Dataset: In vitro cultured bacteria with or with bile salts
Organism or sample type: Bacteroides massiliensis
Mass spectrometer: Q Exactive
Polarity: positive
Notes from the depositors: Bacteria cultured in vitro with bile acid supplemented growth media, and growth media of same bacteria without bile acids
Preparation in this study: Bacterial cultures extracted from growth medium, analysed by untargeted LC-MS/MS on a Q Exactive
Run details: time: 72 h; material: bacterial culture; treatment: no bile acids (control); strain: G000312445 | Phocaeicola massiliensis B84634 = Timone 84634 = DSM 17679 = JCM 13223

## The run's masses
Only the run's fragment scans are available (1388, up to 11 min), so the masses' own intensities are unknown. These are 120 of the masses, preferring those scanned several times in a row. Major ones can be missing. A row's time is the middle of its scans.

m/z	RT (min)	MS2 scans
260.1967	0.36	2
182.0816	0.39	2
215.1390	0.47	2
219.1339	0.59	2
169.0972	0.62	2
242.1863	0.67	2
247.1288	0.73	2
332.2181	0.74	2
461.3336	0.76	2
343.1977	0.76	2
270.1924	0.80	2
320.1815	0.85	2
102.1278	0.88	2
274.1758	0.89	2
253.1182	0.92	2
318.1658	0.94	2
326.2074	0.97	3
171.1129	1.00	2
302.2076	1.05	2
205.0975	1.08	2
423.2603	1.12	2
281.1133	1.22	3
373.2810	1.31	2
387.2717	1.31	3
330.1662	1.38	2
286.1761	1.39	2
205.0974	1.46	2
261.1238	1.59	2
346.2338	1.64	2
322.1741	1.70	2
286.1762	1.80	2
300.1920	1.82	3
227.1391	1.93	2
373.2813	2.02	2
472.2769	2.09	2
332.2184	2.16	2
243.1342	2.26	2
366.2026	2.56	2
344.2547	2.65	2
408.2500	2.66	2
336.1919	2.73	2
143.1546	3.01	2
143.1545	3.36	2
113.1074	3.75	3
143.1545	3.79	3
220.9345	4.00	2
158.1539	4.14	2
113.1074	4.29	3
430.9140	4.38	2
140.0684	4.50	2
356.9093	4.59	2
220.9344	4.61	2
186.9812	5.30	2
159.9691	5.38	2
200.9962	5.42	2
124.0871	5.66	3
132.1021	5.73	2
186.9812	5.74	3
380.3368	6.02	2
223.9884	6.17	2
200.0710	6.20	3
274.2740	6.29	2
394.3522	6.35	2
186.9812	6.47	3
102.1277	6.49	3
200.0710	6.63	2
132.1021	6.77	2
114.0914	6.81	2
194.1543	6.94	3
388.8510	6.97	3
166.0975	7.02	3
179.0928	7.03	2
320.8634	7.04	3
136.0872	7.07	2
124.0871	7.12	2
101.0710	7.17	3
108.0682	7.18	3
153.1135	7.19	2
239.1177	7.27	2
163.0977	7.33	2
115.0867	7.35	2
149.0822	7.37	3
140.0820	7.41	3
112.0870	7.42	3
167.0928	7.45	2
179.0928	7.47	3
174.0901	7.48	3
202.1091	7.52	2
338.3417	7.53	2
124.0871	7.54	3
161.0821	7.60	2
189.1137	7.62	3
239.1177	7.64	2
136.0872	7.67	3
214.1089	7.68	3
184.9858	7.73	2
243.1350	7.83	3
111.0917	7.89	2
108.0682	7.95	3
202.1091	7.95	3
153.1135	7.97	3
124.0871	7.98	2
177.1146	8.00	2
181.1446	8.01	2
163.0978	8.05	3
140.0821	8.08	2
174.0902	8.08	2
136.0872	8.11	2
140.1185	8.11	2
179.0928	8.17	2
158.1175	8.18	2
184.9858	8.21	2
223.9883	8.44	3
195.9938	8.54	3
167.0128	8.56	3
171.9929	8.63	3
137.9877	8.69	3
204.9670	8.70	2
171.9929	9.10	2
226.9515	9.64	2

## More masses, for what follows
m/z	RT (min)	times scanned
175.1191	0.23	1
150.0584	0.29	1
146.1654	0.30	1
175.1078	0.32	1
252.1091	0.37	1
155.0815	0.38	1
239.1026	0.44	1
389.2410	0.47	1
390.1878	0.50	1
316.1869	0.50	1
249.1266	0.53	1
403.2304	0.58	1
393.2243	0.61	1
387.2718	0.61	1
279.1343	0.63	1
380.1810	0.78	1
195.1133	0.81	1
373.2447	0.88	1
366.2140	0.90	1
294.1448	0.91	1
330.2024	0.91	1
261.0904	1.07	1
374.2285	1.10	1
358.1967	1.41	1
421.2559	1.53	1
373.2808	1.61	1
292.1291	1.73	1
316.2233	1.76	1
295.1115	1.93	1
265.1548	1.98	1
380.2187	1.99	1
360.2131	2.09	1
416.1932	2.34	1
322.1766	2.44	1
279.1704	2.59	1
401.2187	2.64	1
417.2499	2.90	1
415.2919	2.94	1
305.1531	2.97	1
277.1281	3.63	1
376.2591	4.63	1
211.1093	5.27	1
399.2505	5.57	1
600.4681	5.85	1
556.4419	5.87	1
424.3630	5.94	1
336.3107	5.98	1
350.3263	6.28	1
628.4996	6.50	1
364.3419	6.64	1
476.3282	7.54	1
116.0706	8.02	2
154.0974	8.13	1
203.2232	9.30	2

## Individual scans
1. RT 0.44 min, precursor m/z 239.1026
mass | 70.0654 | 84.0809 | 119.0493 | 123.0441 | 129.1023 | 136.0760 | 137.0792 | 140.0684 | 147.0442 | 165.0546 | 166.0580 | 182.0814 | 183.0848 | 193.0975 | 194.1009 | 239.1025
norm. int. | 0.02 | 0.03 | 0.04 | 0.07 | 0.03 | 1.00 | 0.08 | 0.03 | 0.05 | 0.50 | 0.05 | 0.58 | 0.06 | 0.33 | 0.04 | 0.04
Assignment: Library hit: Gly-Tyr; C11H14N2O4; [M+H]+; NCC(=O)NC(Cc1ccc(O)cc1)C(=O)O. Class: Organic acids and derivatives > Carboxylic acids and derivatives.
Peaks: 70.0654 = C4H8N+; 84.0809 = C5H10N+; 119.0493 = C8H7O+; 123.0441 = C7H7O2+; 136.0760 = C8H10NO+ tyrosine immonium; 147.0442 = C9H7O2+ loss of C2H8N2O2; 165.0546 = C9H9O3+ from *C(Cc1ccc(O)cc1)C(=O)O; 182.0814 = C9H12NO3+ from *NC(Cc1ccc(O)cc1)C(=O)O; 193.0975 = C10H13N2O2+ loss of CH2O2; 239.1025 = precursor

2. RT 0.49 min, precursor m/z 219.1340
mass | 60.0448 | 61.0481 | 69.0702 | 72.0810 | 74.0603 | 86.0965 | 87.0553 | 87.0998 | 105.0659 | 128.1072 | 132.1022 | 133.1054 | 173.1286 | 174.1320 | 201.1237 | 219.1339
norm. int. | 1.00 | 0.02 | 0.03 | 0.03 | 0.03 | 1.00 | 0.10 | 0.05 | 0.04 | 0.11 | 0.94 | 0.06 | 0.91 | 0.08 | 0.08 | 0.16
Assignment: Serylleucine, C9H18N2O4, [M+H]+, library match (level 2). SMILES CC(C)CC(NC(=O)C(N)CO)C(=O)O Regioisomers cannot be ruled out by MS2. Class: Organic acids and derivatives > Carboxylic acids and derivatives.
Peaks: 60.0448 = C2H6NO+; 69.0702 = C5H9+; 72.0810 = C4H10N+; 74.0603 = C3H8NO+; 86.0965 = C5H12N+; 87.0553 = C3H7N2O+; 105.0659 = C3H9N2O2+; 128.1072 = C7H14NO+ loss of C2H5NO3; 132.1022 = C6H14NO2+ loss of C3H5NO2; 173.1286 = C8H17N2O2+ loss of CH2O2; 201.1237 = C9H17N2O3+ loss of H2O; 219.1339 = precursor

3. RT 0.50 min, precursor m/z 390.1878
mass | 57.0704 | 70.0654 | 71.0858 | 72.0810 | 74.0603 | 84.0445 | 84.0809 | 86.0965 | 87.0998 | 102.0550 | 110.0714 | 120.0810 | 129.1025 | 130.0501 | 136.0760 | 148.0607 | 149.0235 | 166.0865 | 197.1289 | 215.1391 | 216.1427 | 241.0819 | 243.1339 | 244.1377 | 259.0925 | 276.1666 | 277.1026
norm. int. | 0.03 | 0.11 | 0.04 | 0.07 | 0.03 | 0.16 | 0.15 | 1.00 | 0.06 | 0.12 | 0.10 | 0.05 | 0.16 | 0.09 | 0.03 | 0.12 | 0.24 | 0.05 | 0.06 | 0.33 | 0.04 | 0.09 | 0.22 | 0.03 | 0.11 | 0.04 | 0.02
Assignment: Tentatively Leu-Glu-Glu, CC(C)CC(N)C(=O)NC(CCC(=O)O)C(=O)NC(CCC(=O)O)C(=O)O or a related isomer (C16H27N3O8, [M+H]+).
Ranked candidates for C16H27N3O8 [M+H]+: Leu-Glu-Glu, CC(C)CC(N)C(=O)NC(CCC(=O)O)C(=O)NC(CCC(=O)O)C(=O)O: 12%; none of these: 88%
Peaks: 70.0654 = C4H8N+; 72.0810 = C4H10N+; 84.0445 = C4H6NO+; 84.0809 = C5H10N+; 86.0965 = C5H12N+; 102.0550 = C4H8NO2+; 110.0714 = C5H8N3+; 120.0810 = C8H10N+; 129.1025 = C6H13N2O+; 130.0501 = C5H8NO3+; 148.0607 = C5H10NO4+; 149.0235 = C8H5O3+; 166.0865 = C9H12NO2+; 197.1289 = C10H17N2O2+; 215.1391 = C10H19N2O3+; 241.0819 = C10H13N2O5+; 243.1339 = C11H19N2O4+; 259.0925 = C10H15N2O6+

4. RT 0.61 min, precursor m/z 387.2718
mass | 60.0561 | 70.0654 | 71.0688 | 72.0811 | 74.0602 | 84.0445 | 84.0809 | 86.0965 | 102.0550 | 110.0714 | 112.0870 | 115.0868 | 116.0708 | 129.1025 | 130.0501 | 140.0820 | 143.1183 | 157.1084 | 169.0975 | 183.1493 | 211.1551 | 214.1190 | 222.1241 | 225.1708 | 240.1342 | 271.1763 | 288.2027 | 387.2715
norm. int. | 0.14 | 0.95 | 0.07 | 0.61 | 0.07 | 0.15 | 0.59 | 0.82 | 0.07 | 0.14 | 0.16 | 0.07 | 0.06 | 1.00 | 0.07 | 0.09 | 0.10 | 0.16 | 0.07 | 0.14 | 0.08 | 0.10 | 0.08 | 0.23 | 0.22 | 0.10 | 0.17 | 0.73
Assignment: Tentatively Ile-Arg-Val, CCC(C)C(N)C(=O)NC(CCCN=C(N)N)C(=O)NC(C(=O)O)C(C)C or a related isomer (C17H34N6O4, [M+H]+).
Peaks: 70.0654 = C4H8N+; 72.0811 = C4H10N+; 74.0602 = C3H8NO+; 84.0445 = C4H6NO+; 84.0809 = C5H10N+; 86.0965 = C5H12N+; 102.0550 = C4H8NO2+; 110.0714 = C5H8N3+; 112.0870 = C5H10N3+; 115.0868 = C5H11N2O+; 116.0708 = C5H10NO2+; 129.1025 = C6H13N2O+; 130.0501 = C5H8NO3+; 140.0820 = C6H10N3O+; 143.1183 = C7H15N2O+; 157.1084 = C6H13N4O+; 169.0975 = C8H13N2O2+; 183.1493 = C10H19N2O+; 211.1551 = C10H19N4O+; 214.1190 = C9H16N3O3+; 225.1708 = C11H21N4O+; 240.1342 = C11H18N3O3+; 271.1763 = C12H23N4O3+; 288.2027 = C12H26N5O3+ loss of C5H9NO; 387.2715 = precursor

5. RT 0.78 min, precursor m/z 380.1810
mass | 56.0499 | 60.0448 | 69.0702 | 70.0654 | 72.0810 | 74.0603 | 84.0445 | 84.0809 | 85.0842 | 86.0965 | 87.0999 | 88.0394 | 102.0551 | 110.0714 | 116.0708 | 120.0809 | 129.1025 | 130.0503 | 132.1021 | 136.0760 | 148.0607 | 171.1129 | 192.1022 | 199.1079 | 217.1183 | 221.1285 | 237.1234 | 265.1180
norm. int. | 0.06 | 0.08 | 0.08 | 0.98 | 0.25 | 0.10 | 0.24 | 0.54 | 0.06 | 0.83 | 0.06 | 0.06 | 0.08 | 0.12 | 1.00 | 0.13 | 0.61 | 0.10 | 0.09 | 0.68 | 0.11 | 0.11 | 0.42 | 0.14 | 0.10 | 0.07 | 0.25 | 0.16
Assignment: Tentatively Tyr-Thr-Pro, CC(O)C(NC(=O)C(N)Cc1ccc(O)cc1)C(=O)N1CCCC1C(=O)O or a related isomer (C18H25N3O6, [M+H]+). Likely class: Carboxylic acids and derivatives.
Ranked candidates for C18H25N3O6 [M+H]+: Tyr-Thr-Pro, CC(O)C(NC(=O)C(N)Cc1ccc(O)cc1)C(=O)N1CCCC1C(=O)O: 11%; none of these: 89%
Peaks: 56.0499 = C3H6N+; 60.0448 = C2H6NO+; 69.0702 = C5H9+; 70.0654 = C4H8N+; 72.0810 = C4H10N+; 74.0603 = C3H8NO+; 84.0445 = C4H6NO+; 84.0809 = C5H10N+; 86.0965 = C5H12N+; 88.0394 = C3H6NO2+; 102.0551 = C4H8NO2+; 110.0714 = C5H8N3+; 116.0708 = C5H10NO2+; 120.0809 = C8H10N+; 129.1025 = C6H13N2O+; 130.0503 = C5H8NO3+; 132.1021 = C6H14NO2+; 136.0760 = C8H10NO+; 148.0607 = C5H10NO4+; 171.1129 = C8H15N2O2+; 192.1022 = C11H14NO2+; 199.1079 = C9H15N2O3+; 217.1183 = C9H17N2O4+; 221.1285 = C12H17N2O2+; 237.1234 = C12H17N2O3+; 265.1180 = C13H17N2O4+

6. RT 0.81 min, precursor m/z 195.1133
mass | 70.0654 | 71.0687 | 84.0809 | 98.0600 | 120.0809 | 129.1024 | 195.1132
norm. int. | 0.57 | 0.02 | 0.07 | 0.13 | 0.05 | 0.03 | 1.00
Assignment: Tentatively O=C1C2CCCN2C(=O)C2CCCN12 or a related isomer (C10H14N2O2, [M+H]+). Likely class: Carboxylic acids and derivatives.
Peaks: 70.0654 = C4H8N+; 84.0809 = C5H10N+; 98.0600 = C5H8NO+ loss of C5H7NO; 120.0809 = C8H10N+ loss of C2H5NO2; 129.1024 = C6H13N2O+ loss of C4H2O; 195.1132 = precursor

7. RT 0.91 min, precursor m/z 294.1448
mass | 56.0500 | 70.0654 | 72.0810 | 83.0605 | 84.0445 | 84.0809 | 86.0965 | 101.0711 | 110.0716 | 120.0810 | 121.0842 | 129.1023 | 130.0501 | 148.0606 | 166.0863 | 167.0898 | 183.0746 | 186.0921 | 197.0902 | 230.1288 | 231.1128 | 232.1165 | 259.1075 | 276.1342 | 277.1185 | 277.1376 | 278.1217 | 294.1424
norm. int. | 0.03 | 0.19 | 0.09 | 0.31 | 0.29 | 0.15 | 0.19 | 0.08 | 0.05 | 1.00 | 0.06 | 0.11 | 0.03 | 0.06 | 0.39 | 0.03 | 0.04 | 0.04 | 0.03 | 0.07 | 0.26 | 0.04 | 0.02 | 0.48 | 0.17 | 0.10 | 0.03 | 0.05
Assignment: Tentatively Gln-Phe, NC(=O)CCC(N)C(=O)NC(Cc1ccccc1)C(=O)O or a related isomer (C14H19N3O4, [M+H]+). Likely class: Carboxylic acids and derivatives.
Peaks: 70.0654 = C4H8N+; 72.0810 = C4H10N+; 83.0605 = C4H7N2+; 84.0445 = C4H6NO+; 84.0809 = C5H10N+; 86.0965 = C5H12N+; 101.0711 = C4H9N2O+; 110.0716 = C5H8N3+; 120.0810 = C8H10N+; 129.1023 = C6H13N2O+; 148.0606 = C5H10NO4+; 166.0863 = C9H12NO2+; 230.1288 = C13H16N3O+ loss of CH2O2 + H2O; 231.1128 = C13H15N2O2+ loss of CH5NO2; 276.1342 = C14H18N3O3+ loss of H2O; 277.1185 = C14H17N2O4+ loss of NH3; 294.1424 = precursor

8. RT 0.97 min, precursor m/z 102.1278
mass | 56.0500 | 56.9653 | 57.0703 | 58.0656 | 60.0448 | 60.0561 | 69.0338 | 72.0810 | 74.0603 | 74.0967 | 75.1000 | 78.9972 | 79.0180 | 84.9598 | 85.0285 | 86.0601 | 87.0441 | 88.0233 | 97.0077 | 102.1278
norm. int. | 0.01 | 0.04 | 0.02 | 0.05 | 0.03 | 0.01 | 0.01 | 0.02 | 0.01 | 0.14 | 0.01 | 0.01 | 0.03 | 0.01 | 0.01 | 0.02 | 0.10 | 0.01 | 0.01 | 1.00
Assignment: [M+H]+ of C6H15N; best candidate, uncertain: Triethylamine, CCN(CC)CC.

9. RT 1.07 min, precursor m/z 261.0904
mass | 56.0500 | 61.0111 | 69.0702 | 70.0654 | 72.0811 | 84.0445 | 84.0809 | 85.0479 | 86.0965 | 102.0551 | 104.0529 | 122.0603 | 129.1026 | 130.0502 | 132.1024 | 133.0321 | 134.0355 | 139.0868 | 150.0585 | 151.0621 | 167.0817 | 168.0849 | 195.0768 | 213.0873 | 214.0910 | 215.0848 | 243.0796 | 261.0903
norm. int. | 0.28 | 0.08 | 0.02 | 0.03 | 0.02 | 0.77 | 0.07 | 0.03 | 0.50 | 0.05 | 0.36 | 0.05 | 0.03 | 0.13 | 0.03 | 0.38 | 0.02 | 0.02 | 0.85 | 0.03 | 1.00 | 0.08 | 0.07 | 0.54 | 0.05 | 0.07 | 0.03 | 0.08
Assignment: Neutral formula C10H16N2O4S ([M+H]+); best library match PyroGlu-Met, SMILES CSCCC(NC(=O)C1CCC(=O)N1)C(=O)O. Class: Organic acids and derivatives > Carboxylic acids and derivatives.
Peaks: 84.0445 = C4H6NO+ from *C1CCC(=O)N1; 84.0809 = C5H10N+; 86.0965 = C5H12N+; 102.0551 = C4H8NO2+; 104.0529 = C4H10NS+; 122.0603 = C7H8NO+; 129.1026 = C6H13N2O+; 130.0502 = C5H8NO3+; 132.1024 = C6H14NO2+; 133.0321 = C5H9O2S+ from *C(CCSC)C(=O)O; 139.0868 = C7H11N2O+; 150.0585 = C5H12NO2S+ from *NC(CCSC)C(=O)O; 167.0817 = C8H11N2O2+ loss of C2H6O2S; 195.0768 = C9H11N2O3+; 213.0873 = C9H13N2O4+ loss of CH4S; 215.0848 = C9H15N2O2S+ loss of CH2O2; 243.0796 = C10H15N2O3S+ loss of H2O; 261.0903 = precursor

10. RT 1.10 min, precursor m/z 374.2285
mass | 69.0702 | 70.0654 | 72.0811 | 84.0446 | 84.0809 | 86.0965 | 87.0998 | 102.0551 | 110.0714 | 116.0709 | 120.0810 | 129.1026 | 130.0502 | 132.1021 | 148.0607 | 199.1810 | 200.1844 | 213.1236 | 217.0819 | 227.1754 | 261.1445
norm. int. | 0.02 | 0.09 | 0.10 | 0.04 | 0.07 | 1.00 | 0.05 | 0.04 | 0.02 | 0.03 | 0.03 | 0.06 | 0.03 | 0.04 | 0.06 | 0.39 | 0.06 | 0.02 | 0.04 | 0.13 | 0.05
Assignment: Tentatively Ile-Ile-Glu, CCC(C)C(N)C(=O)NC(C(=O)NC(CCC(=O)O)C(=O)O)C(C)CC or a related isomer (C17H31N3O6, [M+H]+).
Ranked candidates for C17H31N3O6 [M+H]+: Ile-Ile-Glu, CCC(C)C(N)C(=O)NC(C(=O)NC(CCC(=O)O)C(=O)O)C(C)CC: 16%; Leu-Leu-Glu, CC(C)CC(N)C(=O)NC(CC(C)C)C(=O)NC(CCC(=O)O)C(=O)O: 10%; Ile-Leu-Glu, CCC(C)C(N)C(=O)NC(CC(C)C)C(=O)NC(CCC(=O)O)C(=O)O: 7%; Leu-Ile-Glu, CCC(C)C(NC(=O)C(N)CC(C)C)C(=O)NC(CCC(=O)O)C(=O)O: 5%; none of these: 62%
Peaks: 70.0654 = C4H8N+; 72.0811 = C4H10N+; 84.0809 = C5H10N+; 86.0965 = C5H12N+; 102.0551 = C4H8NO2+; 129.1026 = C6H13N2O+; 148.0607 = C5H10NO4+; 199.1810 = C11H23N2O+; 227.1754 = C12H23N2O2+; 261.1445 = C11H21N2O5+

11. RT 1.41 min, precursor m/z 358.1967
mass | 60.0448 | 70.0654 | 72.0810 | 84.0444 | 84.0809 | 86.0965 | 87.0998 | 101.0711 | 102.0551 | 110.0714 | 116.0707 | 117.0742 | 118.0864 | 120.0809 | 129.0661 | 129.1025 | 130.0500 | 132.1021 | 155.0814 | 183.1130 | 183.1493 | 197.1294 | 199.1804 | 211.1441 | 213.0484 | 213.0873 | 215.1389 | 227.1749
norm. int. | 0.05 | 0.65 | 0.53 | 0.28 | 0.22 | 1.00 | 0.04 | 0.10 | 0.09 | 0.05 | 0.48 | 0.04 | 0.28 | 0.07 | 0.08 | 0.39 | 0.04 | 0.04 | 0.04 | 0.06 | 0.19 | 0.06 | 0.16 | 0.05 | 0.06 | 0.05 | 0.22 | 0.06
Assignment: Tentatively Ile-Glu-Pro, CCC(C)C(N)C(=O)NC(CCC(=O)O)C(=O)N1CCCC1C(=O)O or a related isomer (C16H27N3O6, [M+H]+). Likely class: Carboxylic acids and derivatives.
Peaks: 60.0448 = C2H6NO+; 70.0654 = C4H8N+; 72.0810 = C4H10N+; 84.0444 = C4H6NO+; 84.0809 = C5H10N+; 86.0965 = C5H12N+; 101.0711 = C4H9N2O+; 102.0551 = C4H8NO2+; 110.0714 = C5H8N3+; 116.0707 = C5H10NO2+; 118.0864 = C5H12NO2+; 120.0809 = C8H10N+; 129.0661 = C5H9N2O2+; 129.1025 = C6H13N2O+; 130.0500 = C5H8NO3+; 132.1021 = C6H14NO2+; 183.1130 = C9H15N2O2+; 183.1493 = C10H19N2O+; 197.1294 = C10H17N2O2+; 199.1804 = C11H23N2O+; 211.1441 = C11H19N2O2+; 213.0873 = C9H13N2O4+; 215.1389 = C10H19N2O3+; 227.1749 = C12H23N2O2+

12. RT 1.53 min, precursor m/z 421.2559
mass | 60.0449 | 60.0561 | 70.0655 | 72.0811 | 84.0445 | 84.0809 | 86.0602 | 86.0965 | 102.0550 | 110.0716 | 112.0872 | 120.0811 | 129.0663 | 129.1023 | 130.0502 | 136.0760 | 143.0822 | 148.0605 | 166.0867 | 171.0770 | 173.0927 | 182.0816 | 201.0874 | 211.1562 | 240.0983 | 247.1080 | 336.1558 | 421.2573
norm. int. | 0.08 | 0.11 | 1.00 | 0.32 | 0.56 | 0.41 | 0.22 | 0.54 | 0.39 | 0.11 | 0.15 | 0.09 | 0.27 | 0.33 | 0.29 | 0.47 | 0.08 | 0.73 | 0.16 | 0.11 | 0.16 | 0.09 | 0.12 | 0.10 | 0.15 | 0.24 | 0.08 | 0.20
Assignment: Tentatively Arg-Val-Phe, CC(C)C(NC(=O)C(N)CCCN=C(N)N)C(=O)NC(Cc1ccccc1)C(=O)O or a related isomer (C20H32N6O4, [M+H]+).
Ranked candidates for C20H32N6O4 [M+H]+: Arg-Val-Phe, CC(C)C(NC(=O)C(N)CCCN=C(N)N)C(=O)NC(Cc1ccccc1)C(=O)O: 42%; none of these: 58%
Peaks: 60.0449 = C2H6NO+; 70.0655 = C4H8N+; 72.0811 = C4H10N+; 84.0445 = C4H6NO+; 84.0809 = C5H10N+; 86.0602 = C4H8NO+; 86.0965 = C5H12N+; 102.0550 = C4H8NO2+; 110.0716 = C5H8N3+; 112.0872 = C5H10N3+; 120.0811 = C8H10N+; 129.0663 = C5H9N2O2+; 129.1023 = C6H13N2O+; 130.0502 = C5H8NO3+; 136.0760 = C8H10NO+; 143.0822 = C6H11N2O2+; 148.0605 = C5H10NO4+; 166.0867 = C9H12NO2+; 171.0770 = C7H11N2O3+; 173.0927 = C7H13N2O3+; 182.0816 = C9H12NO3+; 201.0874 = C8H13N2O4+; 211.1562 = C10H19N4O+; 240.0983 = C10H14N3O4+; 247.1080 = C13H15N2O3+; 421.2573 = precursor

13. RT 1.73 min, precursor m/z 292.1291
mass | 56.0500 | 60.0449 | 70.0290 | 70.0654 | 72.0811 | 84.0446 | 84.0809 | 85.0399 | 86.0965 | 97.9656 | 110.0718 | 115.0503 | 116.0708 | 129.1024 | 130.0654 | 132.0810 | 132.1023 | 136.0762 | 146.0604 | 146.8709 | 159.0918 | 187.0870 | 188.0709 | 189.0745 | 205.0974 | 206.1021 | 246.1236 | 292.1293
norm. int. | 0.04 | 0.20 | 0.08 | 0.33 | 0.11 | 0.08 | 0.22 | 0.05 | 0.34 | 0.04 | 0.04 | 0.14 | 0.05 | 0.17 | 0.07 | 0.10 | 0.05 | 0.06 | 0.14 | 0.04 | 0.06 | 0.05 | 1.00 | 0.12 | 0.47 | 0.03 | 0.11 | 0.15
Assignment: Likely NC(CO)C(=O)NC(Cc1c[nH]c2ccccc12)C(=O)O or a close isomer (C14H17N3O4, [M+H]+). Likely class: Carboxylic acids and derivatives.
Peaks: 60.0449 = C2H6NO+; 70.0290 = C3H4NO+; 70.0654 = C4H8N+; 72.0811 = C4H10N+; 84.0446 = C4H6NO+; 84.0809 = C5H10N+; 85.0399 = C3H5N2O+; 86.0965 = C5H12N+; 110.0718 = C5H8N3+; 115.0503 = C4H7N2O2+; 116.0708 = C5H10NO2+; 129.1024 = C6H13N2O+; 130.0654 = C9H8N+; 132.0810 = C9H10N+; 132.1023 = C6H14NO2+; 136.0762 = C8H10NO+; 146.0604 = C9H8NO+; 159.0918 = C10H11N2+; 187.0870 = C11H11N2O+; 188.0709 = C11H10NO2+; 205.0974 = C11H13N2O2+ loss of C3H5NO2; 246.1236 = C13H16N3O2+ loss of CH2O2; 292.1293 = precursor

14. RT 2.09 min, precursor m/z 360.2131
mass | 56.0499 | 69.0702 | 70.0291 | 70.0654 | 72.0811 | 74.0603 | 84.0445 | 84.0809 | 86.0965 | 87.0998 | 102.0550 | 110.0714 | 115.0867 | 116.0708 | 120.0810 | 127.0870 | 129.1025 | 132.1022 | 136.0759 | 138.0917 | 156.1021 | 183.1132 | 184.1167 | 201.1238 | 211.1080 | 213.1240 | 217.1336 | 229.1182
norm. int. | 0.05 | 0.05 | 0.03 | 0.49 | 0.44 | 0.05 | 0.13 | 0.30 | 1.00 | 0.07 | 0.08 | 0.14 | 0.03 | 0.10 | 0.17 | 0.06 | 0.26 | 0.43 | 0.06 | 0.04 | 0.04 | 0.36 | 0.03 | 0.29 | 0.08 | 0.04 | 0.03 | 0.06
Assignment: Tentatively Glu-Val-Ile, CCC(C)C(NC(=O)C(NC(=O)C(N)CCC(=O)O)C(C)C)C(=O)O or a related isomer (C16H29N3O6, [M+H]+).
Ranked candidates for C16H29N3O6 [M+H]+: Glu-Val-Ile, CCC(C)C(NC(=O)C(NC(=O)C(N)CCC(=O)O)C(C)C)C(=O)O: 25%; Glu-Val-Leu, CC(C)CC(NC(=O)C(NC(=O)C(N)CCC(=O)O)C(C)C)C(=O)O: 13%; none of these: 62%
Peaks: 56.0499 = C3H6N+; 69.0702 = C5H9+; 70.0654 = C4H8N+; 72.0811 = C4H10N+; 74.0603 = C3H8NO+; 84.0445 = C4H6NO+; 84.0809 = C5H10N+; 86.0965 = C5H12N+; 102.0550 = C4H8NO2+; 110.0714 = C5H8N3+; 116.0708 = C5H10NO2+; 120.0810 = C8H10N+; 127.0870 = C6H11N2O+; 129.1025 = C6H13N2O+; 132.1022 = C6H14NO2+; 136.0759 = C8H10NO+; 138.0917 = C8H12NO+; 156.1021 = C8H14NO2+; 183.1132 = C9H15N2O2+; 201.1238 = C9H17N2O3+; 211.1080 = C10H15N2O3+; 213.1240 = C10H17N2O3+; 229.1182 = C10H17N2O4+

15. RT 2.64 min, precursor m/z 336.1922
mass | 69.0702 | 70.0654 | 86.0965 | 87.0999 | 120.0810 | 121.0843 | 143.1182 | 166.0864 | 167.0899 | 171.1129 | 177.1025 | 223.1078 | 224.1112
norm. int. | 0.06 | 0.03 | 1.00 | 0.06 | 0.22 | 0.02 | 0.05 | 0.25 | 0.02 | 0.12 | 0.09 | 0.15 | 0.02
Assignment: Tentatively Ile-Gly-Phe, CCC(C)C(N)C(=O)NCC(=O)NC(Cc1ccccc1)C(=O)O or a related isomer (C17H25N3O4, [M+H]+). Likely class: Polypeptides.
Peaks: 69.0702 = C5H9+; 86.0965 = C5H12N+; 120.0810 = C8H10N+; 143.1182 = C7H15N2O+; 166.0864 = C9H12NO2+; 171.1129 = C8H15N2O2+; 177.1025 = C10H13N2O+; 223.1078 = C11H15N2O3+

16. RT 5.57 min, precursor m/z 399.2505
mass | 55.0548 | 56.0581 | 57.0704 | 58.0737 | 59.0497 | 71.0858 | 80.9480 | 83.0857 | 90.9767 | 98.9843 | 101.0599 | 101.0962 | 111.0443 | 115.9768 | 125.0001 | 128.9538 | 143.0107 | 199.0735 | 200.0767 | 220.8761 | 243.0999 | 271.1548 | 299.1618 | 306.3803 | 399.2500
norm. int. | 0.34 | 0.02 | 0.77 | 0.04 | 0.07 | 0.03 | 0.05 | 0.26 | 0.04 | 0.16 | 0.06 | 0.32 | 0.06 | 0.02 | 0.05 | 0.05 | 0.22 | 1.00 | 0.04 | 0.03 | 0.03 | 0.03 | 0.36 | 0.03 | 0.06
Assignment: C18H39O7P, seen as [M+H]+; assigned to Tri(butoxyethyl)phosphate, CCCCOCCOP(=O)(OCCOCCCC)OCCOCCCC. Likely class: Organic phosphoric acids and derivatives.
Ranked candidates for C18H39O7P [M+H]+: Tri(butoxyethyl)phosphate, CCCCOCCOP(=O)(OCCOCCCC)OCCOCCCC: 96%; none of these: 4%
Peaks: 55.0548 = C4H7+; 57.0704 = C4H9+ from *CCCC; 59.0497 = C3H7O+; 83.0857 = C6H11+; 98.9843 = H4O4P+; 101.0599 = C5H9O2+; 101.0962 = C6H13O+ from *CCOCCCC; 111.0443 = C6H7O2+; 125.0001 = C2H6O4P+; 143.0107 = C2H8O5P+; 199.0735 = C6H16O5P+; 299.1618 = C12H28O6P+ from *OP(=O)(OCCOCCCC)OCCOCCCC; 399.2500 = precursor

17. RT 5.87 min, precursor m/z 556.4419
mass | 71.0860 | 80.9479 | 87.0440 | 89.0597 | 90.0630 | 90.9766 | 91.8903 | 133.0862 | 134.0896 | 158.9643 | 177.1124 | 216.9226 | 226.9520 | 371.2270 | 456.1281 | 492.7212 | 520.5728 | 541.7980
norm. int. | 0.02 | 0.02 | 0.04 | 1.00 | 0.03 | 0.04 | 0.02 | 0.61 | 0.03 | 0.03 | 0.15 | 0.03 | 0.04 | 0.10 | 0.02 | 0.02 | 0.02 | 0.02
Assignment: Likely Octaethylene glycol monododecyl ether, CCCCCCCCCCCCOCCOCCOCCOCCOCCOCCOCCOCCO or a close isomer (C28H58O9, [M+NH4]+). Likely class: Organooxygen compounds.
Peaks: 87.0440 = C4H7O2+; 89.0597 = C4H9O2+; 133.0862 = C6H13O3+; 177.1124 = C8H17O4+; 371.2270 = C16H35O9+

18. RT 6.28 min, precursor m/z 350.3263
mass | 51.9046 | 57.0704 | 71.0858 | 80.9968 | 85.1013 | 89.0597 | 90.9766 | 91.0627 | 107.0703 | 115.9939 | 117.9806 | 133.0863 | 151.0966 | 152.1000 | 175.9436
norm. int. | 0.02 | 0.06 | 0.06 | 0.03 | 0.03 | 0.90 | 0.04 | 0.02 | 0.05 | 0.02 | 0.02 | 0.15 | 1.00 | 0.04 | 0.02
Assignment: Tentatively 2-[2-(2-tridecoxyethoxy)ethoxy]ethanol, CCCCCCCCCCCCCOCCOCCOCCO or a related isomer (C19H40O4, [M+NH4]+). Likely class: Organooxygen compounds.
Peaks: 57.0704 = C4H9+; 71.0858 = C5H11+; 107.0703 = C4H11O3+; 151.0966 = C6H15O4+

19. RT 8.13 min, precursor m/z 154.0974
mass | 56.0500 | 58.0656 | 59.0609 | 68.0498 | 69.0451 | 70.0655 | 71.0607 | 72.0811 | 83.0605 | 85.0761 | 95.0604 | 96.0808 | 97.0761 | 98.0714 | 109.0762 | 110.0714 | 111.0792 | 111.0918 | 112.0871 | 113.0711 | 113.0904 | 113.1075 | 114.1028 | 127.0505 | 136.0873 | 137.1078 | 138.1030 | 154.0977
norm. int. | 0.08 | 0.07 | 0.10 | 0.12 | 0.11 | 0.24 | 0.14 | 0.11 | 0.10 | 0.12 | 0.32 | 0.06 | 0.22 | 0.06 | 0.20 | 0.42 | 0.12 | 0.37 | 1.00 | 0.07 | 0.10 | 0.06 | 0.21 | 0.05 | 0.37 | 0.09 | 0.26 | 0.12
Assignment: [M+H]+ of C7H11N3O; best candidate, uncertain: N-Acetylhistamine, CC(=O)NCCc1c[nH]cn1.
Ranked candidates for C7H11N3O [M+H]+: N-Acetylhistamine, CC(=O)NCCc1c[nH]cn1: 58%; none of these: 42%
Peaks: 56.0500 = C3H6N+ loss of C4H6N2O; 58.0656 = C3H8N+ loss of C4H4N2O; 59.0609 = C2H7N2+ loss of C5H5NO; 68.0498 = C4H6N+ loss of C3H6N2O; 69.0451 = C3H5N2+ loss of C4H7NO; 70.0655 = C4H8N+ loss of C3H4N2O; 71.0607 = C3H7N2+ loss of C4H5NO; 72.0811 = C4H10N+ loss of C3H2N2O; 83.0605 = C4H7N2+ loss of C3H5NO; 85.0761 = C4H9N2+ loss of C3H3NO; 95.0604 = C5H7N2+ loss of C2H5NO; 96.0808 = C6H10N+ loss of CH2N2O; 97.0761 = C5H9N2+ loss of C2H3NO; 98.0714 = C4H8N3+ loss of C3H4O; 109.0762 = C6H9N2+ loss of CH3NO; 110.0714 = C5H8N3+ loss of C2H4O; 111.0918 = C6H11N2+ loss of HNCO; 112.0871 = C5H10N3+ loss of C2H2O; 113.0711 = C5H9N2O+ loss of C2H3N; 136.0873 = C7H10N3+ loss of H2O; 154.0977 = precursor

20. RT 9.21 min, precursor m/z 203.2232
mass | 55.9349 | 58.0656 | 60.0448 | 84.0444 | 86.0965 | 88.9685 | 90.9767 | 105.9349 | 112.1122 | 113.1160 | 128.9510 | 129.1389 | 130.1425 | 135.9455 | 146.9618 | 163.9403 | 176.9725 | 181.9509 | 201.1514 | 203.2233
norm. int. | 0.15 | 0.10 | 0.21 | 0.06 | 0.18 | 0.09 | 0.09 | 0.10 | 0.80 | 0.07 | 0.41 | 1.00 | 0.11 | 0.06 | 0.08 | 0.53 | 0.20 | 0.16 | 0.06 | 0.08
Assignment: [M+H]+ of C10H26N4, probably Spermine, NCCCNCCCCNCCCN. Much of the strong signal is not assigned to this ion.

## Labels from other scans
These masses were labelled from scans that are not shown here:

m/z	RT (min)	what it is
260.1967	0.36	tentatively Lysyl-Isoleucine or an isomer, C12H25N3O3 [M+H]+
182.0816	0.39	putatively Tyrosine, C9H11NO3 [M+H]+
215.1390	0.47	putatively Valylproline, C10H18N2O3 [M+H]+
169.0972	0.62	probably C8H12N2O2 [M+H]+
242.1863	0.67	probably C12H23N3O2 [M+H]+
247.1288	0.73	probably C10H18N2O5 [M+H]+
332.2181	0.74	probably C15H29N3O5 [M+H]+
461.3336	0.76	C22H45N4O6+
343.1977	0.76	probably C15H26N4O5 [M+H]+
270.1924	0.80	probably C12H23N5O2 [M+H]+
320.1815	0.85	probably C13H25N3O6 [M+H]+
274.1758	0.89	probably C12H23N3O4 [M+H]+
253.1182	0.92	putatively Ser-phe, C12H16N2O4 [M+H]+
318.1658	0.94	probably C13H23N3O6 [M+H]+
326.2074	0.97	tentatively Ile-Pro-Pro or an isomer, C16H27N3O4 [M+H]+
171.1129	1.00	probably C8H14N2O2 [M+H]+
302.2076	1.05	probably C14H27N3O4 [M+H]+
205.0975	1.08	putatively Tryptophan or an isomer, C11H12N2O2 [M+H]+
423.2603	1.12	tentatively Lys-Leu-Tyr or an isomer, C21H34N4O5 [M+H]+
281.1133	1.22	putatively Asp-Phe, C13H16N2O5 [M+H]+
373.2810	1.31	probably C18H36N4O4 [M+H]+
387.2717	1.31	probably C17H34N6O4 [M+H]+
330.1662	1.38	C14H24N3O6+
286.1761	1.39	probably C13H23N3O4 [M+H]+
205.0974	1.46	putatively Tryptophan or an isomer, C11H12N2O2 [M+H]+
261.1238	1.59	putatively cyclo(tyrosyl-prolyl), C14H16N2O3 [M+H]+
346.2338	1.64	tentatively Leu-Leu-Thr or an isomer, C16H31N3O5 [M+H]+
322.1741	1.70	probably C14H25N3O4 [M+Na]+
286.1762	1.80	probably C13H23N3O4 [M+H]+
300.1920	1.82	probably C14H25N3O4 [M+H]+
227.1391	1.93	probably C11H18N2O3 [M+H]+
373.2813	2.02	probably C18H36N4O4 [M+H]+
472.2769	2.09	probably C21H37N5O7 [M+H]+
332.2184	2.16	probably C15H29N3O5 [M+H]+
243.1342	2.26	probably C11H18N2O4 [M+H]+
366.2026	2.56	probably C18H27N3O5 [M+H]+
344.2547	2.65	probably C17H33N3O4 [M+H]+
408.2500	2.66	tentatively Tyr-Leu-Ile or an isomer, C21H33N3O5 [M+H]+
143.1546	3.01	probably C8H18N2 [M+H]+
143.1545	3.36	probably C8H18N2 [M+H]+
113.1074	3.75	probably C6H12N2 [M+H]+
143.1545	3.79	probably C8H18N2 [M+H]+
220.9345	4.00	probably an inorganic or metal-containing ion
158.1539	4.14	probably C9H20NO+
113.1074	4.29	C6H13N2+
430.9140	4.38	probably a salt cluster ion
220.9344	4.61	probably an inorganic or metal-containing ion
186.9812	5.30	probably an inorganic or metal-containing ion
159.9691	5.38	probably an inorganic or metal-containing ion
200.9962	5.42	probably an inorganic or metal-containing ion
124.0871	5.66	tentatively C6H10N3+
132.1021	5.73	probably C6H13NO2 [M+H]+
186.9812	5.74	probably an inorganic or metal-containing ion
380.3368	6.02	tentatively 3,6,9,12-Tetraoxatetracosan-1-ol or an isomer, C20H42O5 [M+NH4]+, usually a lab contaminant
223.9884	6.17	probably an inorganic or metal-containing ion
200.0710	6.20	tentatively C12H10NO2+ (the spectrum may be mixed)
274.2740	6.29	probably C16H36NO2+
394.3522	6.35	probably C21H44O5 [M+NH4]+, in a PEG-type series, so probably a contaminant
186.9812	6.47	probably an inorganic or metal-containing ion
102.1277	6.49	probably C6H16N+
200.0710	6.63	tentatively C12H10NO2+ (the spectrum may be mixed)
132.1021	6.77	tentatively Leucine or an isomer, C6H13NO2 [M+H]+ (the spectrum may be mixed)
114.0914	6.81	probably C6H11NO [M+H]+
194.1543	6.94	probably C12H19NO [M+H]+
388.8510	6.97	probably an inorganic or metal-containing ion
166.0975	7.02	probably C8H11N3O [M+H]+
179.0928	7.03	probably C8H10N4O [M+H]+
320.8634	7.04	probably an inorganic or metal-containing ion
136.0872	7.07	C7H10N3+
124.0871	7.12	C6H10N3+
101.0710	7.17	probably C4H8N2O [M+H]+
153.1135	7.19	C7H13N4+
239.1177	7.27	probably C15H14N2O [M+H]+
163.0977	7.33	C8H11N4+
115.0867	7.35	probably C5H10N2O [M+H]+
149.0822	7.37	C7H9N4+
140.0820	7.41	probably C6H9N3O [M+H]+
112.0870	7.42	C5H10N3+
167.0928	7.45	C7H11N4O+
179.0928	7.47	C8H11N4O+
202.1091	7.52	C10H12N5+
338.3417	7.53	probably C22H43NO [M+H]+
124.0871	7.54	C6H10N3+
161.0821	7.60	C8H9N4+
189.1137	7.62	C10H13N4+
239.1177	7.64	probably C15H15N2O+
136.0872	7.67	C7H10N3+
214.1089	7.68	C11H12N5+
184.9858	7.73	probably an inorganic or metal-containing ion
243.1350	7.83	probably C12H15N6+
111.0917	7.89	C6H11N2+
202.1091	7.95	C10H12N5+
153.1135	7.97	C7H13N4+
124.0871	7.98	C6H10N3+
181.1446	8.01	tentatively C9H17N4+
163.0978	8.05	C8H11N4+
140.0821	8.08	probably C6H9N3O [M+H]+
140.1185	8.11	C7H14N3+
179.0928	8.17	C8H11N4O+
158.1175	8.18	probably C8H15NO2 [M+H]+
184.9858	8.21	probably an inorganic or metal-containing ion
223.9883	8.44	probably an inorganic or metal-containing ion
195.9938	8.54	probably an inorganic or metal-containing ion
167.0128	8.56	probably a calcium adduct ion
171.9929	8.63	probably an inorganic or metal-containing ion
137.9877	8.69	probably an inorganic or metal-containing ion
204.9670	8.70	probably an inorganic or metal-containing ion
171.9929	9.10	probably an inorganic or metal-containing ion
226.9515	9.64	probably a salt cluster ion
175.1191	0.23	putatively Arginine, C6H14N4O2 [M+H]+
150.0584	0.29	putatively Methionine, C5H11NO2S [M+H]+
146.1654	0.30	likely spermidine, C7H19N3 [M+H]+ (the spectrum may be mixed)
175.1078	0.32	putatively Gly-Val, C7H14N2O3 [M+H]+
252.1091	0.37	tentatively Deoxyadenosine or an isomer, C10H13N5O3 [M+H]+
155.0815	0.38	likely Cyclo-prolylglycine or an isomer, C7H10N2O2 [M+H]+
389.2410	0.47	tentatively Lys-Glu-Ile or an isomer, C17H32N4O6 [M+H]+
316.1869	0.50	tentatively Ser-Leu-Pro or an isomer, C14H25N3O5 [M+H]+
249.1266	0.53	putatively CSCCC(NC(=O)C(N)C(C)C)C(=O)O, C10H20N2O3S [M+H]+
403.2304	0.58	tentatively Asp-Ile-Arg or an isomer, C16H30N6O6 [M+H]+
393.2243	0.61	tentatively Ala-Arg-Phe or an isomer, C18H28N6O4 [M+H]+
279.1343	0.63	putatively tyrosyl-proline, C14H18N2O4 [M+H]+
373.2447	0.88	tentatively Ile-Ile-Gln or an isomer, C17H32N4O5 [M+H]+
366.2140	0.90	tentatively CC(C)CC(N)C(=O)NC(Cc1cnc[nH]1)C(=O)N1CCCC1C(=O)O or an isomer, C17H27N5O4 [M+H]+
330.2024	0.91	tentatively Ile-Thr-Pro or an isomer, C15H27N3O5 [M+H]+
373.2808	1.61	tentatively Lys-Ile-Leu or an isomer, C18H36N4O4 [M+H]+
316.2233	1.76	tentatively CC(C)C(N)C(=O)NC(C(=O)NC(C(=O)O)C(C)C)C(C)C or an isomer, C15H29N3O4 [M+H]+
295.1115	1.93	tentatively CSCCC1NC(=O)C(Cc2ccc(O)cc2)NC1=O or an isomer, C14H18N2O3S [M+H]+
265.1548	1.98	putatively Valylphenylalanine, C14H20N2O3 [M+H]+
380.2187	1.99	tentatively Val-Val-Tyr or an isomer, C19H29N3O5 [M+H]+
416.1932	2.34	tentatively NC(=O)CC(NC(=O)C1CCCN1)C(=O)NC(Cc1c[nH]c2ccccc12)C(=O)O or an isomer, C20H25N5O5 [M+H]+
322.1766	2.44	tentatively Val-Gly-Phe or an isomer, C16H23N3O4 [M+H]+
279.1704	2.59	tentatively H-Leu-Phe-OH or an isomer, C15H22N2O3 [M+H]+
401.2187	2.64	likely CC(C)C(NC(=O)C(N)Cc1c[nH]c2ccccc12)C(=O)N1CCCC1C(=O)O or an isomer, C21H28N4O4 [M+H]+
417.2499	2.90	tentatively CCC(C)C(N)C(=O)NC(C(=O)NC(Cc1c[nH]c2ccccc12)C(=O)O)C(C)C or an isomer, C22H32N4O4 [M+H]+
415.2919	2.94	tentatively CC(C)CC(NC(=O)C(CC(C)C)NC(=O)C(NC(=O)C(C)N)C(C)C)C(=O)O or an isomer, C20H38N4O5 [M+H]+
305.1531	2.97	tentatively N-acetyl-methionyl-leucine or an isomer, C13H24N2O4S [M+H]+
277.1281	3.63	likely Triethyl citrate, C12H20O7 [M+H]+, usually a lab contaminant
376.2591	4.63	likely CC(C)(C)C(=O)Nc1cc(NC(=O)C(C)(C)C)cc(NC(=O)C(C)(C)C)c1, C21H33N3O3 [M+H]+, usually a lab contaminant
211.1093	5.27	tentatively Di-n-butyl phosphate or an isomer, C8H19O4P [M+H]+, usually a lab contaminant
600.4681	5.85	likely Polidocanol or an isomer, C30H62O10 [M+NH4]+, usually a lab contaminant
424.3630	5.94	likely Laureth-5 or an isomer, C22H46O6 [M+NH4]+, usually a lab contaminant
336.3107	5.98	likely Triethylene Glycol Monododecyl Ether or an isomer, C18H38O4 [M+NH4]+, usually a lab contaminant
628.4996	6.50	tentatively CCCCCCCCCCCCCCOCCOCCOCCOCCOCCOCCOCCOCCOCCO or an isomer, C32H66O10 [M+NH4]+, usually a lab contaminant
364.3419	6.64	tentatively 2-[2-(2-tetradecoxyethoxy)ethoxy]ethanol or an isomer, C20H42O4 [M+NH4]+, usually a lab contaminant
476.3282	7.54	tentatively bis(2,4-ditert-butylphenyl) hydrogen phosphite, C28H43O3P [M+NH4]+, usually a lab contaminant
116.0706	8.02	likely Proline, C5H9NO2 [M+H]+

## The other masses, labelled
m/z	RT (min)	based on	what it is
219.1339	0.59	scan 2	putatively Serylleucine or an isomer, C9H18N2O4 [M+H]+
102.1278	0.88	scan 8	tentatively Triethylamine, C6H15N [M+H]+, usually a lab contaminant
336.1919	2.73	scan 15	tentatively Ile-Gly-Phe or an isomer, C17H25N3O4 [M+H]+
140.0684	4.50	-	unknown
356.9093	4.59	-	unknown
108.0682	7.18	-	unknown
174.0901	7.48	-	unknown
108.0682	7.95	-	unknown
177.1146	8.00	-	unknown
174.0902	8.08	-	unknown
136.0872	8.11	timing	probably [M+H-H2O]+ of the molecule that gives 154.0974 (tentatively N-Acetylhistamine)
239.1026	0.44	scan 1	putatively Gly-Tyr, C11H14N2O4 [M+H]+
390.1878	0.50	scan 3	tentatively Leu-Glu-Glu or an isomer, C16H27N3O8 [M+H]+
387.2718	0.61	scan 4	tentatively Ile-Arg-Val or an isomer, C17H34N6O4 [M+H]+
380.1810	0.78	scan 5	tentatively Tyr-Thr-Pro or an isomer, C18H25N3O6 [M+H]+
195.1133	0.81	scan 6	tentatively O=C1C2CCCN2C(=O)C2CCCN12 or an isomer, C10H14N2O2 [M+H]+
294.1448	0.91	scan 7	tentatively Gln-Phe or an isomer, C14H19N3O4 [M+H]+
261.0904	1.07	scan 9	putatively PyroGlu-Met, C10H16N2O4S [M+H]+
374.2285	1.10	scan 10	tentatively Ile-Ile-Glu or an isomer, C17H31N3O6 [M+H]+
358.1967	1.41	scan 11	tentatively Ile-Glu-Pro or an isomer, C16H27N3O6 [M+H]+
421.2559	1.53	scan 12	tentatively Arg-Val-Phe or an isomer, C20H32N6O4 [M+H]+
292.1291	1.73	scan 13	likely NC(CO)C(=O)NC(Cc1c[nH]c2ccccc12)C(=O)O or an isomer, C14H17N3O4 [M+H]+
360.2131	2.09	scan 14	tentatively Glu-Val-Ile or an isomer, C16H29N3O6 [M+H]+
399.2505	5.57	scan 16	Tri(butoxyethyl)phosphate, C18H39O7P [M+H]+, usually a lab contaminant
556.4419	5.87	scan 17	likely Octaethylene glycol monododecyl ether or an isomer, C28H58O9 [M+NH4]+, usually a lab contaminant
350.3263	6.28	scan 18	tentatively 2-[2-(2-tridecoxyethoxy)ethoxy]ethanol or an isomer, C19H40O4 [M+NH4]+, usually a lab contaminant
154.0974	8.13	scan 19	tentatively N-Acetylhistamine, C7H11N3O [M+H]+
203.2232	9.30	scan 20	likely Spermine, C10H26N4 [M+H]+ (the spectrum may be mixed)

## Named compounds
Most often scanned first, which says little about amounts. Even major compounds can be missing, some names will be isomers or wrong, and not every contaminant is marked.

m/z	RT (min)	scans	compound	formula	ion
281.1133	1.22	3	putatively Asp-Phe	C13H16N2O5	[M+H]+
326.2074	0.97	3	tentatively Ile-Pro-Pro or an isomer	C16H27N3O4	[M+H]+
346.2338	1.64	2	tentatively Leu-Leu-Thr or an isomer	C16H31N3O5	[M+H]+
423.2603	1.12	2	tentatively Lys-Leu-Tyr or an isomer	C21H34N4O5	[M+H]+
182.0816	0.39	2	putatively Tyrosine	C9H11NO3	[M+H]+
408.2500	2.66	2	tentatively Tyr-Leu-Ile or an isomer	C21H33N3O5	[M+H]+
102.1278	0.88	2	tentatively Triethylamine, usually a lab contaminant	C6H15N	[M+H]+
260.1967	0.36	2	tentatively Lysyl-Isoleucine or an isomer	C12H25N3O3	[M+H]+
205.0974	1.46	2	putatively Tryptophan or an isomer	C11H12N2O2	[M+H]+
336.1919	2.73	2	tentatively Ile-Gly-Phe or an isomer	C17H25N3O4	[M+H]+
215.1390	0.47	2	putatively Valylproline	C10H18N2O3	[M+H]+
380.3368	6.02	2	tentatively 3,6,9,12-Tetraoxatetracosan-1-ol or an isomer, usually a lab contaminant	C20H42O5	[M+NH4]+
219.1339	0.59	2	putatively Serylleucine or an isomer	C9H18N2O4	[M+H]+
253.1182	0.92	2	putatively Ser-phe	C12H16N2O4	[M+H]+
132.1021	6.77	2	tentatively Leucine or an isomer (the spectrum may be mixed)	C6H13NO2	[M+H]+
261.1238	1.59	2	putatively cyclo(tyrosyl-prolyl)	C14H16N2O3	[M+H]+
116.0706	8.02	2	likely Proline	C5H9NO2	[M+H]+
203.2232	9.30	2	likely Spermine (the spectrum may be mixed)	C10H26N4	[M+H]+
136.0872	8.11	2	tentatively N-Acetylhistamine	C7H11N3O	probably [M+H-H2O]+
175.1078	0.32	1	putatively Gly-Val	C7H14N2O3	[M+H]+
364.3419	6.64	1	tentatively 2-[2-(2-tetradecoxyethoxy)ethoxy]ethanol or an isomer, usually a lab contaminant	C20H42O4	[M+NH4]+
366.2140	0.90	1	tentatively CC(C)CC(N)C(=O)NC(Cc1cnc[nH]1)C(=O)N1CCCC1C(=O)O or an isomer	C17H27N5O4	[M+H]+
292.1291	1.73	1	likely NC(CO)C(=O)NC(Cc1c[nH]c2ccccc12)C(=O)O or an isomer	C14H17N3O4	[M+H]+
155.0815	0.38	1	likely Cyclo-prolylglycine or an isomer	C7H10N2O2	[M+H]+
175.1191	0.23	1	putatively Arginine	C6H14N4O2	[M+H]+
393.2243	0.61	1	tentatively Ala-Arg-Phe or an isomer	C18H28N6O4	[M+H]+
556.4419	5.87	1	likely Octaethylene glycol monododecyl ether or an isomer, usually a lab contaminant	C28H58O9	[M+NH4]+
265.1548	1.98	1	putatively Valylphenylalanine	C14H20N2O3	[M+H]+
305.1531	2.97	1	tentatively N-acetyl-methionyl-leucine or an isomer	C13H24N2O4S	[M+H]+
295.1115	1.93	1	tentatively CSCCC1NC(=O)C(Cc2ccc(O)cc2)NC1=O or an isomer	C14H18N2O3S	[M+H]+
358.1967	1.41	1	tentatively Ile-Glu-Pro or an isomer	C16H27N3O6	[M+H]+
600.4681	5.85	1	likely Polidocanol or an isomer, usually a lab contaminant	C30H62O10	[M+NH4]+
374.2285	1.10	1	tentatively Ile-Ile-Glu or an isomer	C17H31N3O6	[M+H]+
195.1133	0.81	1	tentatively O=C1C2CCCN2C(=O)C2CCCN12 or an isomer	C10H14N2O2	[M+H]+
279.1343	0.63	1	putatively tyrosyl-proline	C14H18N2O4	[M+H]+
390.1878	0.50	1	tentatively Leu-Glu-Glu or an isomer	C16H27N3O8	[M+H]+
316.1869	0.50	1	tentatively Ser-Leu-Pro or an isomer	C14H25N3O5	[M+H]+
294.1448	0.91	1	tentatively Gln-Phe or an isomer	C14H19N3O4	[M+H]+
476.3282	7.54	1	tentatively bis(2,4-ditert-butylphenyl) hydrogen phosphite, usually a lab contaminant	C28H43O3P	[M+NH4]+
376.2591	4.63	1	likely CC(C)(C)C(=O)Nc1cc(NC(=O)C(C)(C)C)cc(NC(=O)C(C)(C)C)c1, usually a lab contaminant	C21H33N3O3	[M+H]+
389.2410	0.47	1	tentatively Lys-Glu-Ile or an isomer	C17H32N4O6	[M+H]+
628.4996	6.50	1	tentatively CCCCCCCCCCCCCCOCCOCCOCCOCCOCCOCCOCCOCCOCCO or an isomer, usually a lab contaminant	C32H66O10	[M+NH4]+
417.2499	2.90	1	tentatively CCC(C)C(N)C(=O)NC(C(=O)NC(Cc1c[nH]c2ccccc12)C(=O)O)C(C)C or an isomer	C22H32N4O4	[M+H]+
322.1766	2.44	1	tentatively Val-Gly-Phe or an isomer	C16H23N3O4	[M+H]+
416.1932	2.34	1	tentatively NC(=O)CC(NC(=O)C1CCCN1)C(=O)NC(Cc1c[nH]c2ccccc12)C(=O)O or an isomer	C20H25N5O5	[M+H]+
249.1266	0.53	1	putatively CSCCC(NC(=O)C(N)C(C)C)C(=O)O	C10H20N2O3S	[M+H]+
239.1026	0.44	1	putatively Gly-Tyr	C11H14N2O4	[M+H]+
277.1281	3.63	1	likely Triethyl citrate, usually a lab contaminant	C12H20O7	[M+H]+
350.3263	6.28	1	tentatively 2-[2-(2-tridecoxyethoxy)ethoxy]ethanol or an isomer, usually a lab contaminant	C19H40O4	[M+NH4]+
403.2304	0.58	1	tentatively Asp-Ile-Arg or an isomer	C16H30N6O6	[M+H]+
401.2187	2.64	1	likely CC(C)C(NC(=O)C(N)Cc1c[nH]c2ccccc12)C(=O)N1CCCC1C(=O)O or an isomer	C21H28N4O4	[M+H]+
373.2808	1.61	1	tentatively Lys-Ile-Leu or an isomer	C18H36N4O4	[M+H]+
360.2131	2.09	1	tentatively Glu-Val-Ile or an isomer	C16H29N3O6	[M+H]+
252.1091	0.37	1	tentatively Deoxyadenosine or an isomer	C10H13N5O3	[M+H]+
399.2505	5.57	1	Tri(butoxyethyl)phosphate, usually a lab contaminant	C18H39O7P	[M+H]+
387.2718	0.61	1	tentatively Ile-Arg-Val or an isomer	C17H34N6O4	[M+H]+
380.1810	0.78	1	tentatively Tyr-Thr-Pro or an isomer	C18H25N3O6	[M+H]+
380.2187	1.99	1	tentatively Val-Val-Tyr or an isomer	C19H29N3O5	[M+H]+
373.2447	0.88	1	tentatively Ile-Ile-Gln or an isomer	C17H32N4O5	[M+H]+
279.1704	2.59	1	tentatively H-Leu-Phe-OH or an isomer	C15H22N2O3	[M+H]+
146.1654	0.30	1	likely spermidine (the spectrum may be mixed)	C7H19N3	[M+H]+
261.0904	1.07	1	putatively PyroGlu-Met	C10H16N2O4S	[M+H]+
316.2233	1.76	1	tentatively CC(C)C(N)C(=O)NC(C(=O)NC(C(=O)O)C(C)C)C(C)C or an isomer	C15H29N3O4	[M+H]+
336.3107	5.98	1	likely Triethylene Glycol Monododecyl Ether or an isomer, usually a lab contaminant	C18H38O4	[M+NH4]+
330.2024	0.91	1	tentatively Ile-Thr-Pro or an isomer	C15H27N3O5	[M+H]+
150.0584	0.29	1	putatively Methionine	C5H11NO2S	[M+H]+
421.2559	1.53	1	tentatively Arg-Val-Phe or an isomer	C20H32N6O4	[M+H]+
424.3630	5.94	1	likely Laureth-5 or an isomer, usually a lab contaminant	C22H46O6	[M+NH4]+
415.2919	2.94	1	tentatively CC(C)CC(NC(=O)C(CC(C)C)NC(=O)C(NC(=O)C(C)N)C(C)C)C(=O)O or an isomer	C20H38N4O5	[M+H]+
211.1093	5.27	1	tentatively Di-n-butyl phosphate or an isomer, usually a lab contaminant	C8H19O4P	[M+H]+